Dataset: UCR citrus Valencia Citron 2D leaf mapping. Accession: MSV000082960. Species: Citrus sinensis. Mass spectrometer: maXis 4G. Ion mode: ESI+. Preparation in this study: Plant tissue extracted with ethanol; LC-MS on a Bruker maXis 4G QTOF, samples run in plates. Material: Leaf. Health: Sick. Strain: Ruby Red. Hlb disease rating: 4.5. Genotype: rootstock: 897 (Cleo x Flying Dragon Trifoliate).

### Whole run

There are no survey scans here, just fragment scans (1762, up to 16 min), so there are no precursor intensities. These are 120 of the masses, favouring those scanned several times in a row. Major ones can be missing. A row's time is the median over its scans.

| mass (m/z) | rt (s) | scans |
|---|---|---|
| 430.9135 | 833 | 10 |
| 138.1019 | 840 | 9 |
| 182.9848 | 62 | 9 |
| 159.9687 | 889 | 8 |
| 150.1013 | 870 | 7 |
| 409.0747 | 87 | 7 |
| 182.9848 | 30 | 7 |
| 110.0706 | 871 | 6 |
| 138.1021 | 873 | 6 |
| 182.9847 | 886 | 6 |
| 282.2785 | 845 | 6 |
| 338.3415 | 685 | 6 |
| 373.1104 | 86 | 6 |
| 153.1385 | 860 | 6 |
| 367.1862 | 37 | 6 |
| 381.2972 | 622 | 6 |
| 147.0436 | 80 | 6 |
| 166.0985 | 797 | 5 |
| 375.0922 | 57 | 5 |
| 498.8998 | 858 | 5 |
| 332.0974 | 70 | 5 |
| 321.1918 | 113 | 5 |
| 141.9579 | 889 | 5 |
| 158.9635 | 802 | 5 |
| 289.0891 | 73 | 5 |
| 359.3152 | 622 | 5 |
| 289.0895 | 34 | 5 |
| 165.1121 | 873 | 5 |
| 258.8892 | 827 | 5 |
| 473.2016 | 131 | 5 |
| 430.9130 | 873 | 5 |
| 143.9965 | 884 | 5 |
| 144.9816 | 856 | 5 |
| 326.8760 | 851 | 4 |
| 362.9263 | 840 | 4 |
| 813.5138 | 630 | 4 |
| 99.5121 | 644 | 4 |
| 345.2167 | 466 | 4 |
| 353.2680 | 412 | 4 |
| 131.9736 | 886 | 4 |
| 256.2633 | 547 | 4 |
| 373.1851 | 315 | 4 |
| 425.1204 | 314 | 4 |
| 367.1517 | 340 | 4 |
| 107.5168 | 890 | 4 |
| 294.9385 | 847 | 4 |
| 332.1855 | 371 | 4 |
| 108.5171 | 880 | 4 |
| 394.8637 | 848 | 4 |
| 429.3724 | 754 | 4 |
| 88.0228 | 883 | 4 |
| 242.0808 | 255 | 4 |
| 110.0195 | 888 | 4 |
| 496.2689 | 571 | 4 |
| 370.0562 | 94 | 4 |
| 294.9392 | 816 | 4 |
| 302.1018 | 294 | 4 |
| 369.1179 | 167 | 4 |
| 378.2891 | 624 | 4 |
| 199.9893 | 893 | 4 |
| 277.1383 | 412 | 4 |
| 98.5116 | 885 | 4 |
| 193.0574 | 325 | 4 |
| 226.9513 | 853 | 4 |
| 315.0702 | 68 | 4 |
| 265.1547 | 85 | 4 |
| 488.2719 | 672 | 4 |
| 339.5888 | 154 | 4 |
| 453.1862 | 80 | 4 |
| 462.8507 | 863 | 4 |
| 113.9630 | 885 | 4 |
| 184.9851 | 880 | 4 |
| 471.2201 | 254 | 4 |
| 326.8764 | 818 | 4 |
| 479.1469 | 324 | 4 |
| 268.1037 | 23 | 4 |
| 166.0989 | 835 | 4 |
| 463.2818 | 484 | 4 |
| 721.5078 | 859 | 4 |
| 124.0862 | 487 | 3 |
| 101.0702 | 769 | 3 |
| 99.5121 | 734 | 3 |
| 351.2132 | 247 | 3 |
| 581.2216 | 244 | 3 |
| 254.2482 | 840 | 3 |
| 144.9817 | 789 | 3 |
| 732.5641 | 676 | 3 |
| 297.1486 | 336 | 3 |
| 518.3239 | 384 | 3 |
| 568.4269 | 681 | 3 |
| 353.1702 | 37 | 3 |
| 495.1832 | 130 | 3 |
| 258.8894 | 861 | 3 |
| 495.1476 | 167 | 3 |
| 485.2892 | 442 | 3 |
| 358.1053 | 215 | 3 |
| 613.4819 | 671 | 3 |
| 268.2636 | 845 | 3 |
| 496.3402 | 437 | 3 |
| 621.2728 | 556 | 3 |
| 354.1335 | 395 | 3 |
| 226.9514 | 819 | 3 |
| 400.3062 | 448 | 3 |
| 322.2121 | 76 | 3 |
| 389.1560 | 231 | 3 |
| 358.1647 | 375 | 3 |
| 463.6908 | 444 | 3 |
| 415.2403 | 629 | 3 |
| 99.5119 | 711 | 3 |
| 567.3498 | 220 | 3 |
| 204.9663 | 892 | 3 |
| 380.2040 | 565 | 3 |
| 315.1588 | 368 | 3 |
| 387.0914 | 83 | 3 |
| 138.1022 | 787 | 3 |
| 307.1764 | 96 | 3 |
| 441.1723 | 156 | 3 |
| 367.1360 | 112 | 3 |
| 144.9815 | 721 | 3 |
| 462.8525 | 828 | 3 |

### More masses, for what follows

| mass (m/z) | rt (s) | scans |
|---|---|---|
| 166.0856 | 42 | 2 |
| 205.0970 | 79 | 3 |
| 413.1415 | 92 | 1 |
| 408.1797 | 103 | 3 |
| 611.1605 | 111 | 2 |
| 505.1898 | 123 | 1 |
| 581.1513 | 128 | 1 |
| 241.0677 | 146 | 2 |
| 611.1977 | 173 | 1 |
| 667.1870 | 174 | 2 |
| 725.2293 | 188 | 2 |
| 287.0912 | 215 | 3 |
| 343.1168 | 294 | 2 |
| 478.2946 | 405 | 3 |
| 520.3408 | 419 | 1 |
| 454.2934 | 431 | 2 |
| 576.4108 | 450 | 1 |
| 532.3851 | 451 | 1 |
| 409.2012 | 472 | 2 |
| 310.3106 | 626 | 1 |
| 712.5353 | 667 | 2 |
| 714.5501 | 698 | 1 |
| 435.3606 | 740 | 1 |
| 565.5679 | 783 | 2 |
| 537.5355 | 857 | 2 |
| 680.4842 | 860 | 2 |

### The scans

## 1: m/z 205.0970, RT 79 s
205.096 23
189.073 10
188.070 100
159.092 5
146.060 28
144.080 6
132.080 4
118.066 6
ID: Tryptophan, C11H12N2O2, [M+H]+, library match (level 2). SMILES NC(Cc1c[nH]c2ccccc12)C(=O)O The spectrum does not separate it from O=C(O)CNCc1c[nH]c2ccccc12. Compound class: Indoles and derivatives.
Peak formulas, by exact mass: m/z 205.096 C11H13N2O2+ (precursor); m/z 188.070 C11H10NO2+ (NH3 lost); m/z 159.092 C10H11N2+ (CH2O2 lost); m/z 146.060 C9H8NO+ (C2H5NO lost); m/z 144.080 C10H10N+ (CH3NO2 lost); m/z 132.080 C9H10N+ (C2H3NO2 lost); m/z 118.066 C8H8N+ (C3H5NO2 lost)

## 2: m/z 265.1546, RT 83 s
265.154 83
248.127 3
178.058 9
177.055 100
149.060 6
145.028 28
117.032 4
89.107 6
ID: Neutral formula C14H20N2O3 ([M+H]+); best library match Feruloylputrescine, SMILES COc1cc(C=CC(=O)NCCCCN)ccc1O. Class: Cinnamic acids and derivatives.
Peak formulas, by exact mass: m/z 265.154 C14H21N2O3+ (precursor); m/z 248.127 C14H18NO3+ (NH3 lost); m/z 177.055 C10H9O3+ feruloyl acylium; m/z 149.060 C9H9O2+ from *C=Cc1ccc(O)c(OC)c1; m/z 145.028 C9H5O2+; m/z 117.032 C8H5O+; m/z 89.107 C4H13N2+ from *NCCCCN

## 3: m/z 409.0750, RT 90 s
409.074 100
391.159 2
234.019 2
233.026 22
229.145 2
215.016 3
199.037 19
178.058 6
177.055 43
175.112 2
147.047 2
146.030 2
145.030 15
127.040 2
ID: [M+Na]+ of C16H18O11, probably O-Feruloylgalactaric acid, COc1cc(C=CC(=O)OC(C(=O)O)C(O)C(O)C(O)C(=O)O)ccc1O. Class: Organooxygen compounds.
Peak formulas, by exact mass: m/z 409.074 C16H18NaO11+ (precursor); m/z 233.026 C6H10NaO8+; m/z 215.016 C6H8NaO7+; m/z 177.055 C10H9O3+ feruloyl acylium; m/z 175.112 C12H15O+; m/z 127.040 C6H7O3+
Ranked candidates for C16H18O11 [M+Na]+: O-Feruloylgalactaric acid, COc1cc(C=CC(=O)OC(C(=O)O)C(O)C(O)C(O)C(=O)O)ccc1O 0.82; not listed 0.18

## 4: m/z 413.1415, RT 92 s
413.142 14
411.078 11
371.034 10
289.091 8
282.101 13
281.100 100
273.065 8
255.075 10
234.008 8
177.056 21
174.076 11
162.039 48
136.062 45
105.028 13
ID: [M+H]+ of C15H20N6O8; probably N6-Threonylcarbamoyladenosine, CC(O)C(NC(=O)Nc1ncnc2c1ncn2C1OC(CO)C(O)C1O)C(=O)O or a near isomer. Class: Purine nucleosides.
Peak formulas, by exact mass: m/z 413.142 C15H21N6O8+ (precursor); m/z 281.100 C10H13N6O4+; m/z 162.039 C5H8NO5+; m/z 136.062 C5H6N5+; m/z 105.028 C2H5N2O3+
Ranked candidates for C15H20N6O8 [M+H]+: N6-Threonylcarbamoyladenosine, CC(O)C(NC(=O)Nc1ncnc2c1ncn2C1OC(CO)C(O)C1O)C(=O)O 0.49; CC(O)C(NC(=O)Nc1ncnc2c1ncn2C1(CO)OCC(O)C1O)C(=O)O 0.05; CC(O)C(NC(=O)Nc1ncnc2c1ncn2C1(O)COC(CO)C1O)C(=O)O 0.05; not listed 0.41

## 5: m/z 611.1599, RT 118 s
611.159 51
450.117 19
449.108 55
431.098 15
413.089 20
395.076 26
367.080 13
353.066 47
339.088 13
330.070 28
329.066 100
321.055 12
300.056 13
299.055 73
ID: [M+H]+ of C27H30O16. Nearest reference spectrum Meloside L, O=c1cc(-c2ccc(O)c(O)c2)oc2cc(O)c(C3OC(CO)C(O)C(O)C3OC3OC(CO)C(O)C(O)C3O)c(O)c12; the fit is partial, so an isomer is as likely. The spectrum does not separate it from O=c1cc(-c2ccc(O)c(O)c2)oc2c(C3OC(CO)C(O)C(O)C3OC3OC(CO)C(O)C(O)C3O)c(O)cc(O)c12. Class: Phenylpropanoids and polyketides / Flavonoids.
Peak formulas, by exact mass: m/z 611.159 C27H31O16+ (precursor); m/z 449.108 C21H21O11+; m/z 431.098 C21H19O10+; m/z 367.080 C20H15O7+; m/z 353.066 C19H13O7+; m/z 339.088 C19H15O6+; m/z 329.066 C17H13O7+; m/z 299.055 C16H11O6+

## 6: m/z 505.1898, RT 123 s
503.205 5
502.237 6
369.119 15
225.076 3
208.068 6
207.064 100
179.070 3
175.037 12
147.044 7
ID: Tentatively COc1cc(C=CC(=O)OCC2OC(OCC(O)C(C)(O)CO)C(O)C(O)C2O)cc(OC)c1O or a related isomer (C22H32O13, [M+H]+). Class: Fatty Acyls.
Peak formulas, by exact mass: m/z 369.119 C17H21O9+; m/z 207.064 C11H11O4+; m/z 175.037 C10H7O3+; m/z 147.044 C9H7O2+
Ranked candidates for C22H32O13 [M+H]+: COc1cc(C=CC(=O)OCC2OC(OCC(O)C(C)(O)CO)C(O)C(O)C2O)cc(OC)c1O 0.25; COc1cc(C=CC(=O)OCC2OC(OCC(C)(O)C(O)CO)C(O)C(O)C2O)cc(OC)c1O 0.10; not listed 0.65

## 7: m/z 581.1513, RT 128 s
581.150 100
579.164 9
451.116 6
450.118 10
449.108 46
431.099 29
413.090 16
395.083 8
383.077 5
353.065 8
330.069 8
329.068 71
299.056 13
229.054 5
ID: Tentative: 2''-O-beta-D-Xylopyranosylorientin (C26H28O15, [M+H]+), O=c1cc(-c2ccc(O)c(O)c2)oc2c(C3OC(CO)C(O)C(O)C3OC3OCC(O)C(O)C3O)c(O)cc(O)c12, or a close isomer. Belongs to Phenylpropanoids and polyketides / Flavonoids.
Peak formulas, by exact mass: m/z 581.150 C26H29O15+ (precursor); m/z 449.108 C21H21O11+; m/z 431.099 C21H19O10+; m/z 413.090 C14H21O14+; m/z 383.077 C20H15O8+; m/z 353.065 C19H13O7+; m/z 299.056 C16H11O6+

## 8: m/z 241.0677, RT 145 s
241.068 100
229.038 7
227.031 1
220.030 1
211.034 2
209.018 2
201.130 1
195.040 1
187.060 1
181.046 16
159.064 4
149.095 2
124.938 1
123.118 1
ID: Tentatively triacetin, CC(=O)OCC(COC(C)=O)OC(C)=O (C9H14O6, [M+Na]+).
Peak formulas, by exact mass: m/z 241.068 C9H14NaO6+ (precursor); m/z 187.060 C8H11O5+ (CH3NaO lost); m/z 181.046 C7H10NaO4+ (C2H4O2 lost)
Ranked candidates for C9H14O6 [M+Na]+: triacetin, CC(=O)OCC(COC(C)=O)OC(C)=O 0.57; not listed 0.43

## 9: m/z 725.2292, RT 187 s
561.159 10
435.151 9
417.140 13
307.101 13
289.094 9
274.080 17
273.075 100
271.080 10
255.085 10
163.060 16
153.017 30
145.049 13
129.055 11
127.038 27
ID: Formula C33H40O18, ion [M+H]+. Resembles Melitidin (CC1OC(OC2C(Oc3cc(O)c4c(c3)OC(c3ccc(O)cc3)CC4=O)OC(COC(=O)CC(C)(O)CC(=O)O)C(O)C2O)C(O)C(O)C1O) but not peak for peak; possibly an isomer. (Phenylpropanoids and polyketides / Flavonoids).
Peak formulas, by exact mass: m/z 561.159 C27H29O13+; m/z 435.151 C18H27O12+; m/z 417.140 C18H25O11+; m/z 307.101 C12H19O9+; m/z 289.094 C12H17O8+; m/z 273.075 C15H13O5+; m/z 271.080 C12H15O7+; m/z 255.085 C12H15O6+; m/z 163.060 C6H11O5+; m/z 153.017 C7H5O4+; m/z 145.049 C6H9O4+; m/z 129.055 C6H9O3+; m/z 127.038 C6H7O3+

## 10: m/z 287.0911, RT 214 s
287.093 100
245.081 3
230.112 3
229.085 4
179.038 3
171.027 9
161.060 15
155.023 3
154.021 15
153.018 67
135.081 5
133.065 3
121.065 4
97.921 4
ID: Tentative: isosakuranetin (C16H14O5, [M+H]+), COc1ccc(C2CC(=O)c3c(O)cc(O)cc3O2)cc1, or a close isomer. Class: Phenylpropanoids and polyketides > Flavonoids.
Peak formulas, by exact mass: m/z 287.093 C16H15O5+ (precursor); m/z 171.027 C7H7O5+; m/z 161.060 C10H9O2+; m/z 153.018 C7H5O4+; m/z 135.081 C9H11O+; m/z 133.065 C9H9O+; m/z 121.065 C8H9O+

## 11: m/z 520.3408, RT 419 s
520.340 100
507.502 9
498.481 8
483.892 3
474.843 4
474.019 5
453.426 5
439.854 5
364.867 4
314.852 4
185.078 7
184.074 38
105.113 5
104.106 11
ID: Fragments are those of a lysophosphatidylcholine. Mass fits LPC 18:2, C26H50NO7P, as [M+H]+. The chain is known only by its carbons and double bonds.
Peak formulas, by exact mass: m/z 520.340 C26H51NO7P+ (precursor); m/z 184.074 C5H15NO4P+; m/z 104.106 C5H14NO+

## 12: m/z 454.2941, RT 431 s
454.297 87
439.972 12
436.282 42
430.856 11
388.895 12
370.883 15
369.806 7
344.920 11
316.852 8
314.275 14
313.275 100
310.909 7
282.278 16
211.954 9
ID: [M+H]+ of LPE 16:0, C21H44NO7P (rule-based lipid annotation).
Peak formulas, by exact mass: m/z 454.297 C21H45NO7P+ (precursor); m/z 436.282 C21H43NO6P+ (H2O lost); m/z 313.275 C19H37O3+; m/z 282.278 C18H36NO+

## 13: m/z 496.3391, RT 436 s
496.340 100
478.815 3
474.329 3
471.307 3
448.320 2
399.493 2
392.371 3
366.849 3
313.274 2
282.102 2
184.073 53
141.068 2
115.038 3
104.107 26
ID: lysophosphatidylcholine; LPC 16:0; C24H50NO7P; [M+H]+.
Peak formulas, by exact mass: m/z 496.340 C24H51NO7P+ (precursor); m/z 448.320 C23H47NO5P+ (CH4O2 lost); m/z 313.274 C19H37O3+; m/z 184.073 C5H15NO4P+; m/z 115.038 C5H7O3+; m/z 104.107 C5H14NO+

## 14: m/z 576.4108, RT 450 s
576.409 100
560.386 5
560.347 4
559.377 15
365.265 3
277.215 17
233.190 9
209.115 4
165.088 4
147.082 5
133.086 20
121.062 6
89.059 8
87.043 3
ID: Tentatively Anapoe-X-114, CC(C)(C)CC(C)(C)c1ccc(OCCOCCOCCOCCOCCOCCOCCOCCO)cc1 (C30H54O9, [M+NH4]+).
Peak formulas, by exact mass: m/z 576.409 C30H58NO9+ (precursor); m/z 277.215 C18H29O2+; m/z 233.190 C16H25O+; m/z 133.086 C6H13O3+; m/z 89.059 C4H9O2+; m/z 87.043 C4H7O2+
Ranked candidates for C30H54O9 [M+NH4]+: Anapoe-X-114, CC(C)(C)CC(C)(C)c1ccc(OCCOCCOCCOCCOCCOCCOCCOCCO)cc1 0.53; CCCCCCCCc1ccc(OCCOCCOCCOCCOCCOCCOCCOCCO)cc1 0.04; not listed 0.43

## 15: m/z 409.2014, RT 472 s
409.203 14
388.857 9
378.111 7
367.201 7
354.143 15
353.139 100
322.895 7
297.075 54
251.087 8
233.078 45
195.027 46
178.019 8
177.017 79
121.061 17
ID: [M+H]+ of C25H28O5; probably 6,8-Diprenylnaringenin, CC(C)=CCc1c(O)c(CC=C(C)C)c2c(c1O)C(=O)CC(c1ccc(O)cc1)O2 or a near isomer. This scan alone may not settle the call.
Peak formulas, by exact mass: m/z 409.203 C25H29O5+ (precursor); m/z 353.139 C21H21O5+ (C4H8 lost); m/z 297.075 C17H13O5+; m/z 195.027 C9H7O5+; m/z 177.017 C9H5O4+

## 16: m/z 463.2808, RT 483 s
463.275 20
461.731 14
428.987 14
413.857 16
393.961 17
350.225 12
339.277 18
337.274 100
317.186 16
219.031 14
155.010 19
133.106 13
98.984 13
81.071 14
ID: [M+H]+ of C23H43O7P; probably CCCCCC=CCC=CCCCCCCCC(=O)OCC(O)COP(=O)(O)OCC or a near isomer.

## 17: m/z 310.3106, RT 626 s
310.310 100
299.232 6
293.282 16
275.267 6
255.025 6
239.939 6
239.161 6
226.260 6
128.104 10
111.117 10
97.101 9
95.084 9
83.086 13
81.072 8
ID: Likely the lipid FA 20:1 amide (C20H39NO, [M+H]+).

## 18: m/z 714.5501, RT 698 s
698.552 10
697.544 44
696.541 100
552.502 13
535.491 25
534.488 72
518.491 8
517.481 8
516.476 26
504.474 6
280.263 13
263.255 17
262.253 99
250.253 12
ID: Tentatively the lipid HexCer 34:2;O3 (C40H75NO9, [M+H]+).
Peak formulas, by exact mass: m/z 696.541 C40H74NO8+ (H2O lost); m/z 552.502 C34H66NO4+; m/z 534.488 C34H64NO3+; m/z 518.491 C34H64NO2+; m/z 516.476 C34H62NO2+; m/z 504.474 C33H62NO2+; m/z 280.263 C18H34NO+; m/z 262.253 C18H32N+; m/z 250.253 C17H32N+

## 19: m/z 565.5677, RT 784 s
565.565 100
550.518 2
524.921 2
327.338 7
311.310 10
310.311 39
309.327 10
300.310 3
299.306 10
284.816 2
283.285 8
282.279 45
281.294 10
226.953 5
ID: [M+H]+ of C36H72N2O2; probably N-[2-(hexadecanoylamino)ethyl]octadecanamide, CCCCCCCCCCCCCCCCCC(=O)NCCNC(=O)CCCCCCCCCCCCCCC or a near isomer. Class: Fatty Acyls.
Peak formulas, by exact mass: m/z 565.565 C36H73N2O2+ (precursor); m/z 327.338 C20H43N2O+; m/z 310.311 C20H40NO+; m/z 309.327 C20H41N2+; m/z 299.306 C18H39N2O+; m/z 282.279 C18H36NO+; m/z 281.294 C18H37N2+

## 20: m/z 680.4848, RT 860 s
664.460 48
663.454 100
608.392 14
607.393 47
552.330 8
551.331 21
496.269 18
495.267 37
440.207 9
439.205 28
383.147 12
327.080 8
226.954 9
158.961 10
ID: [M+NH4]+ of C42H63O4P, probably Tris(2,4-di-tert-butylphenyl)phosphate, CC(C)(C)c1ccc(OP(=O)(Oc2ccc(C(C)(C)C)cc2C(C)(C)C)Oc2ccc(C(C)(C)C)cc2C(C)(C)C)c(C(C)(C)C)c1. Class: Organic phosphoric acids and derivatives.
Peak formulas, by exact mass: m/z 663.454 C42H64O4P+ (NH3 lost); m/z 607.393 C38H56O4P+ (C4H11N lost); m/z 551.331 C34H48O4P+; m/z 495.267 C30H40O4P+; m/z 439.205 C26H32O4P+
Ranked candidates for C42H63O4P [M+NH4]+: Tris(2,4-di-tert-butylphenyl)phosphate, CC(C)(C)c1ccc(OP(=O)(Oc2ccc(C(C)(C)C)cc2C(C)(C)C)Oc2ccc(C(C)(C)C)cc2C(C)(C)C)c(C(C)(C)C)c1 0.81; not listed 0.19

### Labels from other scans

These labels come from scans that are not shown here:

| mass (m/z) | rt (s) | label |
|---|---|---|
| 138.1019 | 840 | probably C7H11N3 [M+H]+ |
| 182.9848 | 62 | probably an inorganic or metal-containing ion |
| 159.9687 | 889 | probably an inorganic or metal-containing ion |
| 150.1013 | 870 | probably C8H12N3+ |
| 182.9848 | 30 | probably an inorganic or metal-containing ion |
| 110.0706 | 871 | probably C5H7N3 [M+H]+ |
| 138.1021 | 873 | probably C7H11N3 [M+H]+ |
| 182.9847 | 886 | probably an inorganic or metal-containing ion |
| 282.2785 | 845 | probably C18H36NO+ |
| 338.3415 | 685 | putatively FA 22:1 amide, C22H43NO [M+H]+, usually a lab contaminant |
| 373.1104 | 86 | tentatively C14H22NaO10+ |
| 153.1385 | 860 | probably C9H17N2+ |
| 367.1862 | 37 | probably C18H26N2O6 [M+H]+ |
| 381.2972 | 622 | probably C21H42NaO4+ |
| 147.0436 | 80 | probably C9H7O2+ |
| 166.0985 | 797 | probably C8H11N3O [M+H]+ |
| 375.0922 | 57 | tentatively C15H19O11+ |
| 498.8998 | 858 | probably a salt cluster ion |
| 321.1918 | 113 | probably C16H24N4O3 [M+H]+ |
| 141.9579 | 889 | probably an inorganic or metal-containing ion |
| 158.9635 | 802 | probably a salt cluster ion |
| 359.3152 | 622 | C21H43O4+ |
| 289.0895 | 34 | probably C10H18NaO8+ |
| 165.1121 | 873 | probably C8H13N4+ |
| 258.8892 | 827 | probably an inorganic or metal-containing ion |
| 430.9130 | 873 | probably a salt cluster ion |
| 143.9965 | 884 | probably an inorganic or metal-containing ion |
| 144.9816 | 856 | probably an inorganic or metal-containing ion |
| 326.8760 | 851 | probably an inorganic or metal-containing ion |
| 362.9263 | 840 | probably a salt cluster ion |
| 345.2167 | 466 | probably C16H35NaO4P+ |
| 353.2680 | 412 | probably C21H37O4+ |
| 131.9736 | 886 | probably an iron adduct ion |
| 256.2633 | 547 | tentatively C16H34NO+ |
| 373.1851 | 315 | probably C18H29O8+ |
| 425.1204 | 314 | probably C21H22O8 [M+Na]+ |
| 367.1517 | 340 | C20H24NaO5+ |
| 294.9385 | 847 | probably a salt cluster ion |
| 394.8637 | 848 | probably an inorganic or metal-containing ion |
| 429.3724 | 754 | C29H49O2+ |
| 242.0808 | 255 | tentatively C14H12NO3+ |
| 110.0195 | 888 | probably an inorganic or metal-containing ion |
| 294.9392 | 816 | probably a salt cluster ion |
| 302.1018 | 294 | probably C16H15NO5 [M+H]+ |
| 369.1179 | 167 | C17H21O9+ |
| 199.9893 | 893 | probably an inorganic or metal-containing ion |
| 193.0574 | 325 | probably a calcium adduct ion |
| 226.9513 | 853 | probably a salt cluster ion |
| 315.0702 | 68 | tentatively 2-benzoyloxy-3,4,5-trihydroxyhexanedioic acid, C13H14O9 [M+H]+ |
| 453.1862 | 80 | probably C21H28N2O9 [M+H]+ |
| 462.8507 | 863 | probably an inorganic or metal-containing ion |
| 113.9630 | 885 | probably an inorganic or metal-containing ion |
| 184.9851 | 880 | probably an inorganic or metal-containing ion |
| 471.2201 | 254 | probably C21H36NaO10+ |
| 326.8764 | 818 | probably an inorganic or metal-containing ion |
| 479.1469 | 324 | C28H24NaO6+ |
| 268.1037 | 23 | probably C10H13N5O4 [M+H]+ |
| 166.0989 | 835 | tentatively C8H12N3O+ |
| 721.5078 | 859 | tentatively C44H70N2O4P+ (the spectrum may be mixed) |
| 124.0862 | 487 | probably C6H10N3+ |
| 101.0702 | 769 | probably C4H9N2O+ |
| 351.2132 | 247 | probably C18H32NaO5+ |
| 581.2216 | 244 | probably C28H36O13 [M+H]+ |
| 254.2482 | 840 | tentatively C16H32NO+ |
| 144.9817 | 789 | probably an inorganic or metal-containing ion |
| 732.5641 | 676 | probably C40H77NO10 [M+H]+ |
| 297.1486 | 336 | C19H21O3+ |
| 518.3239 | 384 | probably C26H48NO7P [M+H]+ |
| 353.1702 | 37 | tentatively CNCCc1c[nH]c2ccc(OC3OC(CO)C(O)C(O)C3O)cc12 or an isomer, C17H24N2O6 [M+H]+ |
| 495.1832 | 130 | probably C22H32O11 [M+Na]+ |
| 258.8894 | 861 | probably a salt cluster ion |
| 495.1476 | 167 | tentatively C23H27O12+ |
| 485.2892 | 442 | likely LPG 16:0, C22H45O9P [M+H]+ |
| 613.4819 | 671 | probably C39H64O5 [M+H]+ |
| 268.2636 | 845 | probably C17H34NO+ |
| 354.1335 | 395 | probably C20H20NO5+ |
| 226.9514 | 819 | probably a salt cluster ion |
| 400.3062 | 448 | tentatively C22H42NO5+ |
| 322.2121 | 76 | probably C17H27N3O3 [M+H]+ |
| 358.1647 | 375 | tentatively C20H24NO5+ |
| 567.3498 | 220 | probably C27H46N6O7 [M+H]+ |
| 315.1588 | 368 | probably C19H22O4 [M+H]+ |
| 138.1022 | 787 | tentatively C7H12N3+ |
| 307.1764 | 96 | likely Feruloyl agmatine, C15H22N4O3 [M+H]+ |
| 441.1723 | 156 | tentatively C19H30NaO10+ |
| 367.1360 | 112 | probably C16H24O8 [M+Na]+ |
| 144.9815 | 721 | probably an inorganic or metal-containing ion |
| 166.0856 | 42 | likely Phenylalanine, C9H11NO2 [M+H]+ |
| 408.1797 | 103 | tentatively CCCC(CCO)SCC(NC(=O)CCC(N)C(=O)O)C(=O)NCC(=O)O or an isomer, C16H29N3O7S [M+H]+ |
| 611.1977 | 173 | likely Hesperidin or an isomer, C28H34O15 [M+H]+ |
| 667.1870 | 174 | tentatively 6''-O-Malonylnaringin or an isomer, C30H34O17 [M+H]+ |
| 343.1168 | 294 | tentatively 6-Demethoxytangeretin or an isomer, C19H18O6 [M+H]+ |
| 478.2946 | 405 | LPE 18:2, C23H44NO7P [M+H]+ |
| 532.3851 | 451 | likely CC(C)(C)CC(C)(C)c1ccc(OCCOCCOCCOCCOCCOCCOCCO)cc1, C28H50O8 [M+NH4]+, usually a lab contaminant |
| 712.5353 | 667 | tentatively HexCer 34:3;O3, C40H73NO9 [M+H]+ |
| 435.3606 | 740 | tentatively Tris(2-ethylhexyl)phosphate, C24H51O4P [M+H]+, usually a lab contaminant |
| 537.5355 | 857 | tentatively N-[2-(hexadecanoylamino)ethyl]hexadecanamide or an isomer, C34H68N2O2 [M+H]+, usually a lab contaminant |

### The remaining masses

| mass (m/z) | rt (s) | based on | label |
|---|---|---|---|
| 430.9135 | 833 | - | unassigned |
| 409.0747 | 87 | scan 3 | likely O-Feruloylgalactaric acid, C16H18O11 [M+Na]+ |
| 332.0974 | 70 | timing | probably [M+NH4]+ of the molecule that gives 315.0702 (C13H14O9) |
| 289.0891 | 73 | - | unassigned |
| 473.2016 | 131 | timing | probably [M+H]+ of the molecule that gives 495.1832 (C22H32O11) |
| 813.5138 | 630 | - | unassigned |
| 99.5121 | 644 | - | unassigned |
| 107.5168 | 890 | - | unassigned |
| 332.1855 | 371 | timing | probably [M+NH4]+ of the molecule that gives 315.1588 (C19H22O4) |
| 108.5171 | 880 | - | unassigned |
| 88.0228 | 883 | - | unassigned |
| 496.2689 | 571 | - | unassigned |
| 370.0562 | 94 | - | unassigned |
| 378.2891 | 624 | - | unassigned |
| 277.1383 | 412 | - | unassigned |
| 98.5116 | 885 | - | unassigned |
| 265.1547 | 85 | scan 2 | putatively Feruloylputrescine, C14H20N2O3 [M+H]+ |
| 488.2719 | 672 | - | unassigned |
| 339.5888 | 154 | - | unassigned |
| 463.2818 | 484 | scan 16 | likely CCCCCC=CCC=CCCCCCCCC(=O)OCC(O)COP(=O)(O)OCC or an isomer, C23H43O7P [M+H]+ |
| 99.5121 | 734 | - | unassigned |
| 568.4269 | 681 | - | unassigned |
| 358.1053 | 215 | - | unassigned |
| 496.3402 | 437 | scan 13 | LPC 16:0, C24H50NO7P [M+H]+ |
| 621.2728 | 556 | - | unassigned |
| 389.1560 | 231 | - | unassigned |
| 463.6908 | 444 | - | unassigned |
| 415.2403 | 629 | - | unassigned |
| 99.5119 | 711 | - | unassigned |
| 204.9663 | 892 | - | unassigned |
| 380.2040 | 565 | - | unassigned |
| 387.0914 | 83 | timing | probably [M+H]+ of the molecule that gives 409.0747 (likely O-Feruloylgalactaric acid) |
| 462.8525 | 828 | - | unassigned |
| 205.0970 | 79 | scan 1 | putatively Tryptophan or an isomer, C11H12N2O2 [M+H]+ |
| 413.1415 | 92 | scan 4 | likely N6-Threonylcarbamoyladenosine or an isomer, C15H20N6O8 [M+H]+ |
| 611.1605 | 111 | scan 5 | tentatively Meloside L or an isomer, C27H30O16 [M+H]+ |
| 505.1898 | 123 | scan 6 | tentatively COc1cc(C=CC(=O)OCC2OC(OCC(O)C(C)(O)CO)C(O)C(O)C2O)cc(OC)c1O or an isomer, C22H32O13 [M+H]+ |
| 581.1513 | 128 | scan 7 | tentatively 2''-O-beta-D-Xylopyranosylorientin or an isomer, C26H28O15 [M+H]+ |
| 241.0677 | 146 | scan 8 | tentatively triacetin, C9H14O6 [M+Na]+ |
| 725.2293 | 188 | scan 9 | tentatively Melitidin or an isomer, C33H40O18 [M+H]+ |
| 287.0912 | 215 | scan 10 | tentatively isosakuranetin or an isomer, C16H14O5 [M+H]+ |
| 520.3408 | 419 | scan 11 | LPC 18:2, C26H50NO7P [M+H]+ |
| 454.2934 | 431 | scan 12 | LPE 16:0, C21H44NO7P [M+H]+ |
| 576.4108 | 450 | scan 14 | tentatively Anapoe-X-114, C30H54O9 [M+NH4]+, usually a lab contaminant |
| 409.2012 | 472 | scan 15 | likely 6,8-Diprenylnaringenin or an isomer, C25H28O5 [M+H]+ |
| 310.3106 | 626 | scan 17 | likely FA 20:1 amide, C20H39NO [M+H]+ |
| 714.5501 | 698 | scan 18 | tentatively HexCer 34:2;O3, C40H75NO9 [M+H]+ |
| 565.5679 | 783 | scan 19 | likely N-[2-(hexadecanoylamino)ethyl]octadecanamide or an isomer, C36H72N2O2 [M+H]+, usually a lab contaminant |
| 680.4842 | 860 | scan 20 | likely Tris(2,4-di-tert-butylphenyl)phosphate, C42H63O4P [M+NH4]+, usually a lab contaminant |

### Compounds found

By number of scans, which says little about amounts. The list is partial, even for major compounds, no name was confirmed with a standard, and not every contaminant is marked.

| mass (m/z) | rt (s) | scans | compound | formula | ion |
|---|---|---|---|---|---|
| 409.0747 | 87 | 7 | likely O-Feruloylgalactaric acid | C16H18O11 | [M+Na]+ |
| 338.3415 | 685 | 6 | putatively FA 22:1 amide, usually a lab contaminant | C22H43NO | [M+H]+ |
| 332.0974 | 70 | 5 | tentatively 2-benzoyloxy-3,4,5-trihydroxyhexanedioic acid | C13H14O9 | probably [M+NH4]+ |
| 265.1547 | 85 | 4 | putatively Feruloylputrescine | C14H20N2O3 | [M+H]+ |
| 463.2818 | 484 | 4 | likely CCCCCC=CCC=CCCCCCCCC(=O)OCC(O)COP(=O)(O)OCC or an isomer | C23H43O7P | [M+H]+ |
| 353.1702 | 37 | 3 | tentatively CNCCc1c[nH]c2ccc(OC3OC(CO)C(O)C(O)C3O)cc12 or an isomer | C17H24N2O6 | [M+H]+ |
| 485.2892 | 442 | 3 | likely LPG 16:0 | C22H45O9P | [M+H]+ |
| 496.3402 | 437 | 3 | LPC 16:0 | C24H50NO7P | [M+H]+ |
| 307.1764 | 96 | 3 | likely Feruloyl agmatine | C15H22N4O3 | [M+H]+ |
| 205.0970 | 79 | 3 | putatively Tryptophan or an isomer | C11H12N2O2 | [M+H]+ |
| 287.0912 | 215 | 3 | tentatively isosakuranetin or an isomer | C16H14O5 | [M+H]+ |
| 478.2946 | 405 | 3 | LPE 18:2 | C23H44NO7P | [M+H]+ |
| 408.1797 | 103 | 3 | tentatively CCCC(CCO)SCC(NC(=O)CCC(N)C(=O)O)C(=O)NCC(=O)O or an isomer | C16H29N3O7S | [M+H]+ |
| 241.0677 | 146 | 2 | tentatively triacetin | C9H14O6 | [M+Na]+ |
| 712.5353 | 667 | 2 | tentatively HexCer 34:3;O3 | C40H73NO9 | [M+H]+ |
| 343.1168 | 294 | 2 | tentatively 6-Demethoxytangeretin or an isomer | C19H18O6 | [M+H]+ |
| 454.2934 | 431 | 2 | LPE 16:0 | C21H44NO7P | [M+H]+ |
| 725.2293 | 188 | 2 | tentatively Melitidin or an isomer | C33H40O18 | [M+H]+ |
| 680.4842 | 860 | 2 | likely Tris(2,4-di-tert-butylphenyl)phosphate, usually a lab contaminant | C42H63O4P | [M+NH4]+ |
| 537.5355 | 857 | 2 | tentatively N-[2-(hexadecanoylamino)ethyl]hexadecanamide or an isomer, usually a lab contaminant | C34H68N2O2 | [M+H]+ |
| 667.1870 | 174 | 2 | tentatively 6''-O-Malonylnaringin or an isomer | C30H34O17 | [M+H]+ |
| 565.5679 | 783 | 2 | likely N-[2-(hexadecanoylamino)ethyl]octadecanamide or an isomer, usually a lab contaminant | C36H72N2O2 | [M+H]+ |
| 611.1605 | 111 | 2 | tentatively Meloside L or an isomer | C27H30O16 | [M+H]+ |
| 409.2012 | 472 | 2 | likely 6,8-Diprenylnaringenin or an isomer | C25H28O5 | [M+H]+ |
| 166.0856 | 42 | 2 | likely Phenylalanine | C9H11NO2 | [M+H]+ |
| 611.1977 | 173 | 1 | likely Hesperidin or an isomer | C28H34O15 | [M+H]+ |
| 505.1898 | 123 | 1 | tentatively COc1cc(C=CC(=O)OCC2OC(OCC(O)C(C)(O)CO)C(O)C(O)C2O)cc(OC)c1O or an isomer | C22H32O13 | [M+H]+ |
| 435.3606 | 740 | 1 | tentatively Tris(2-ethylhexyl)phosphate, usually a lab contaminant | C24H51O4P | [M+H]+ |
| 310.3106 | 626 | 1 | likely FA 20:1 amide | C20H39NO | [M+H]+ |
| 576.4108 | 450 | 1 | tentatively Anapoe-X-114, usually a lab contaminant | C30H54O9 | [M+NH4]+ |
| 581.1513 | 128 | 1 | tentatively 2''-O-beta-D-Xylopyranosylorientin or an isomer | C26H28O15 | [M+H]+ |
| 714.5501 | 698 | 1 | tentatively HexCer 34:2;O3 | C40H75NO9 | [M+H]+ |
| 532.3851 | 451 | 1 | likely CC(C)(C)CC(C)(C)c1ccc(OCCOCCOCCOCCOCCOCCOCCO)cc1, usually a lab contaminant | C28H50O8 | [M+NH4]+ |
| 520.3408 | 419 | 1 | LPC 18:2 | C26H50NO7P | [M+H]+ |
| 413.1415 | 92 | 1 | likely N6-Threonylcarbamoyladenosine or an isomer | C15H20N6O8 | [M+H]+ |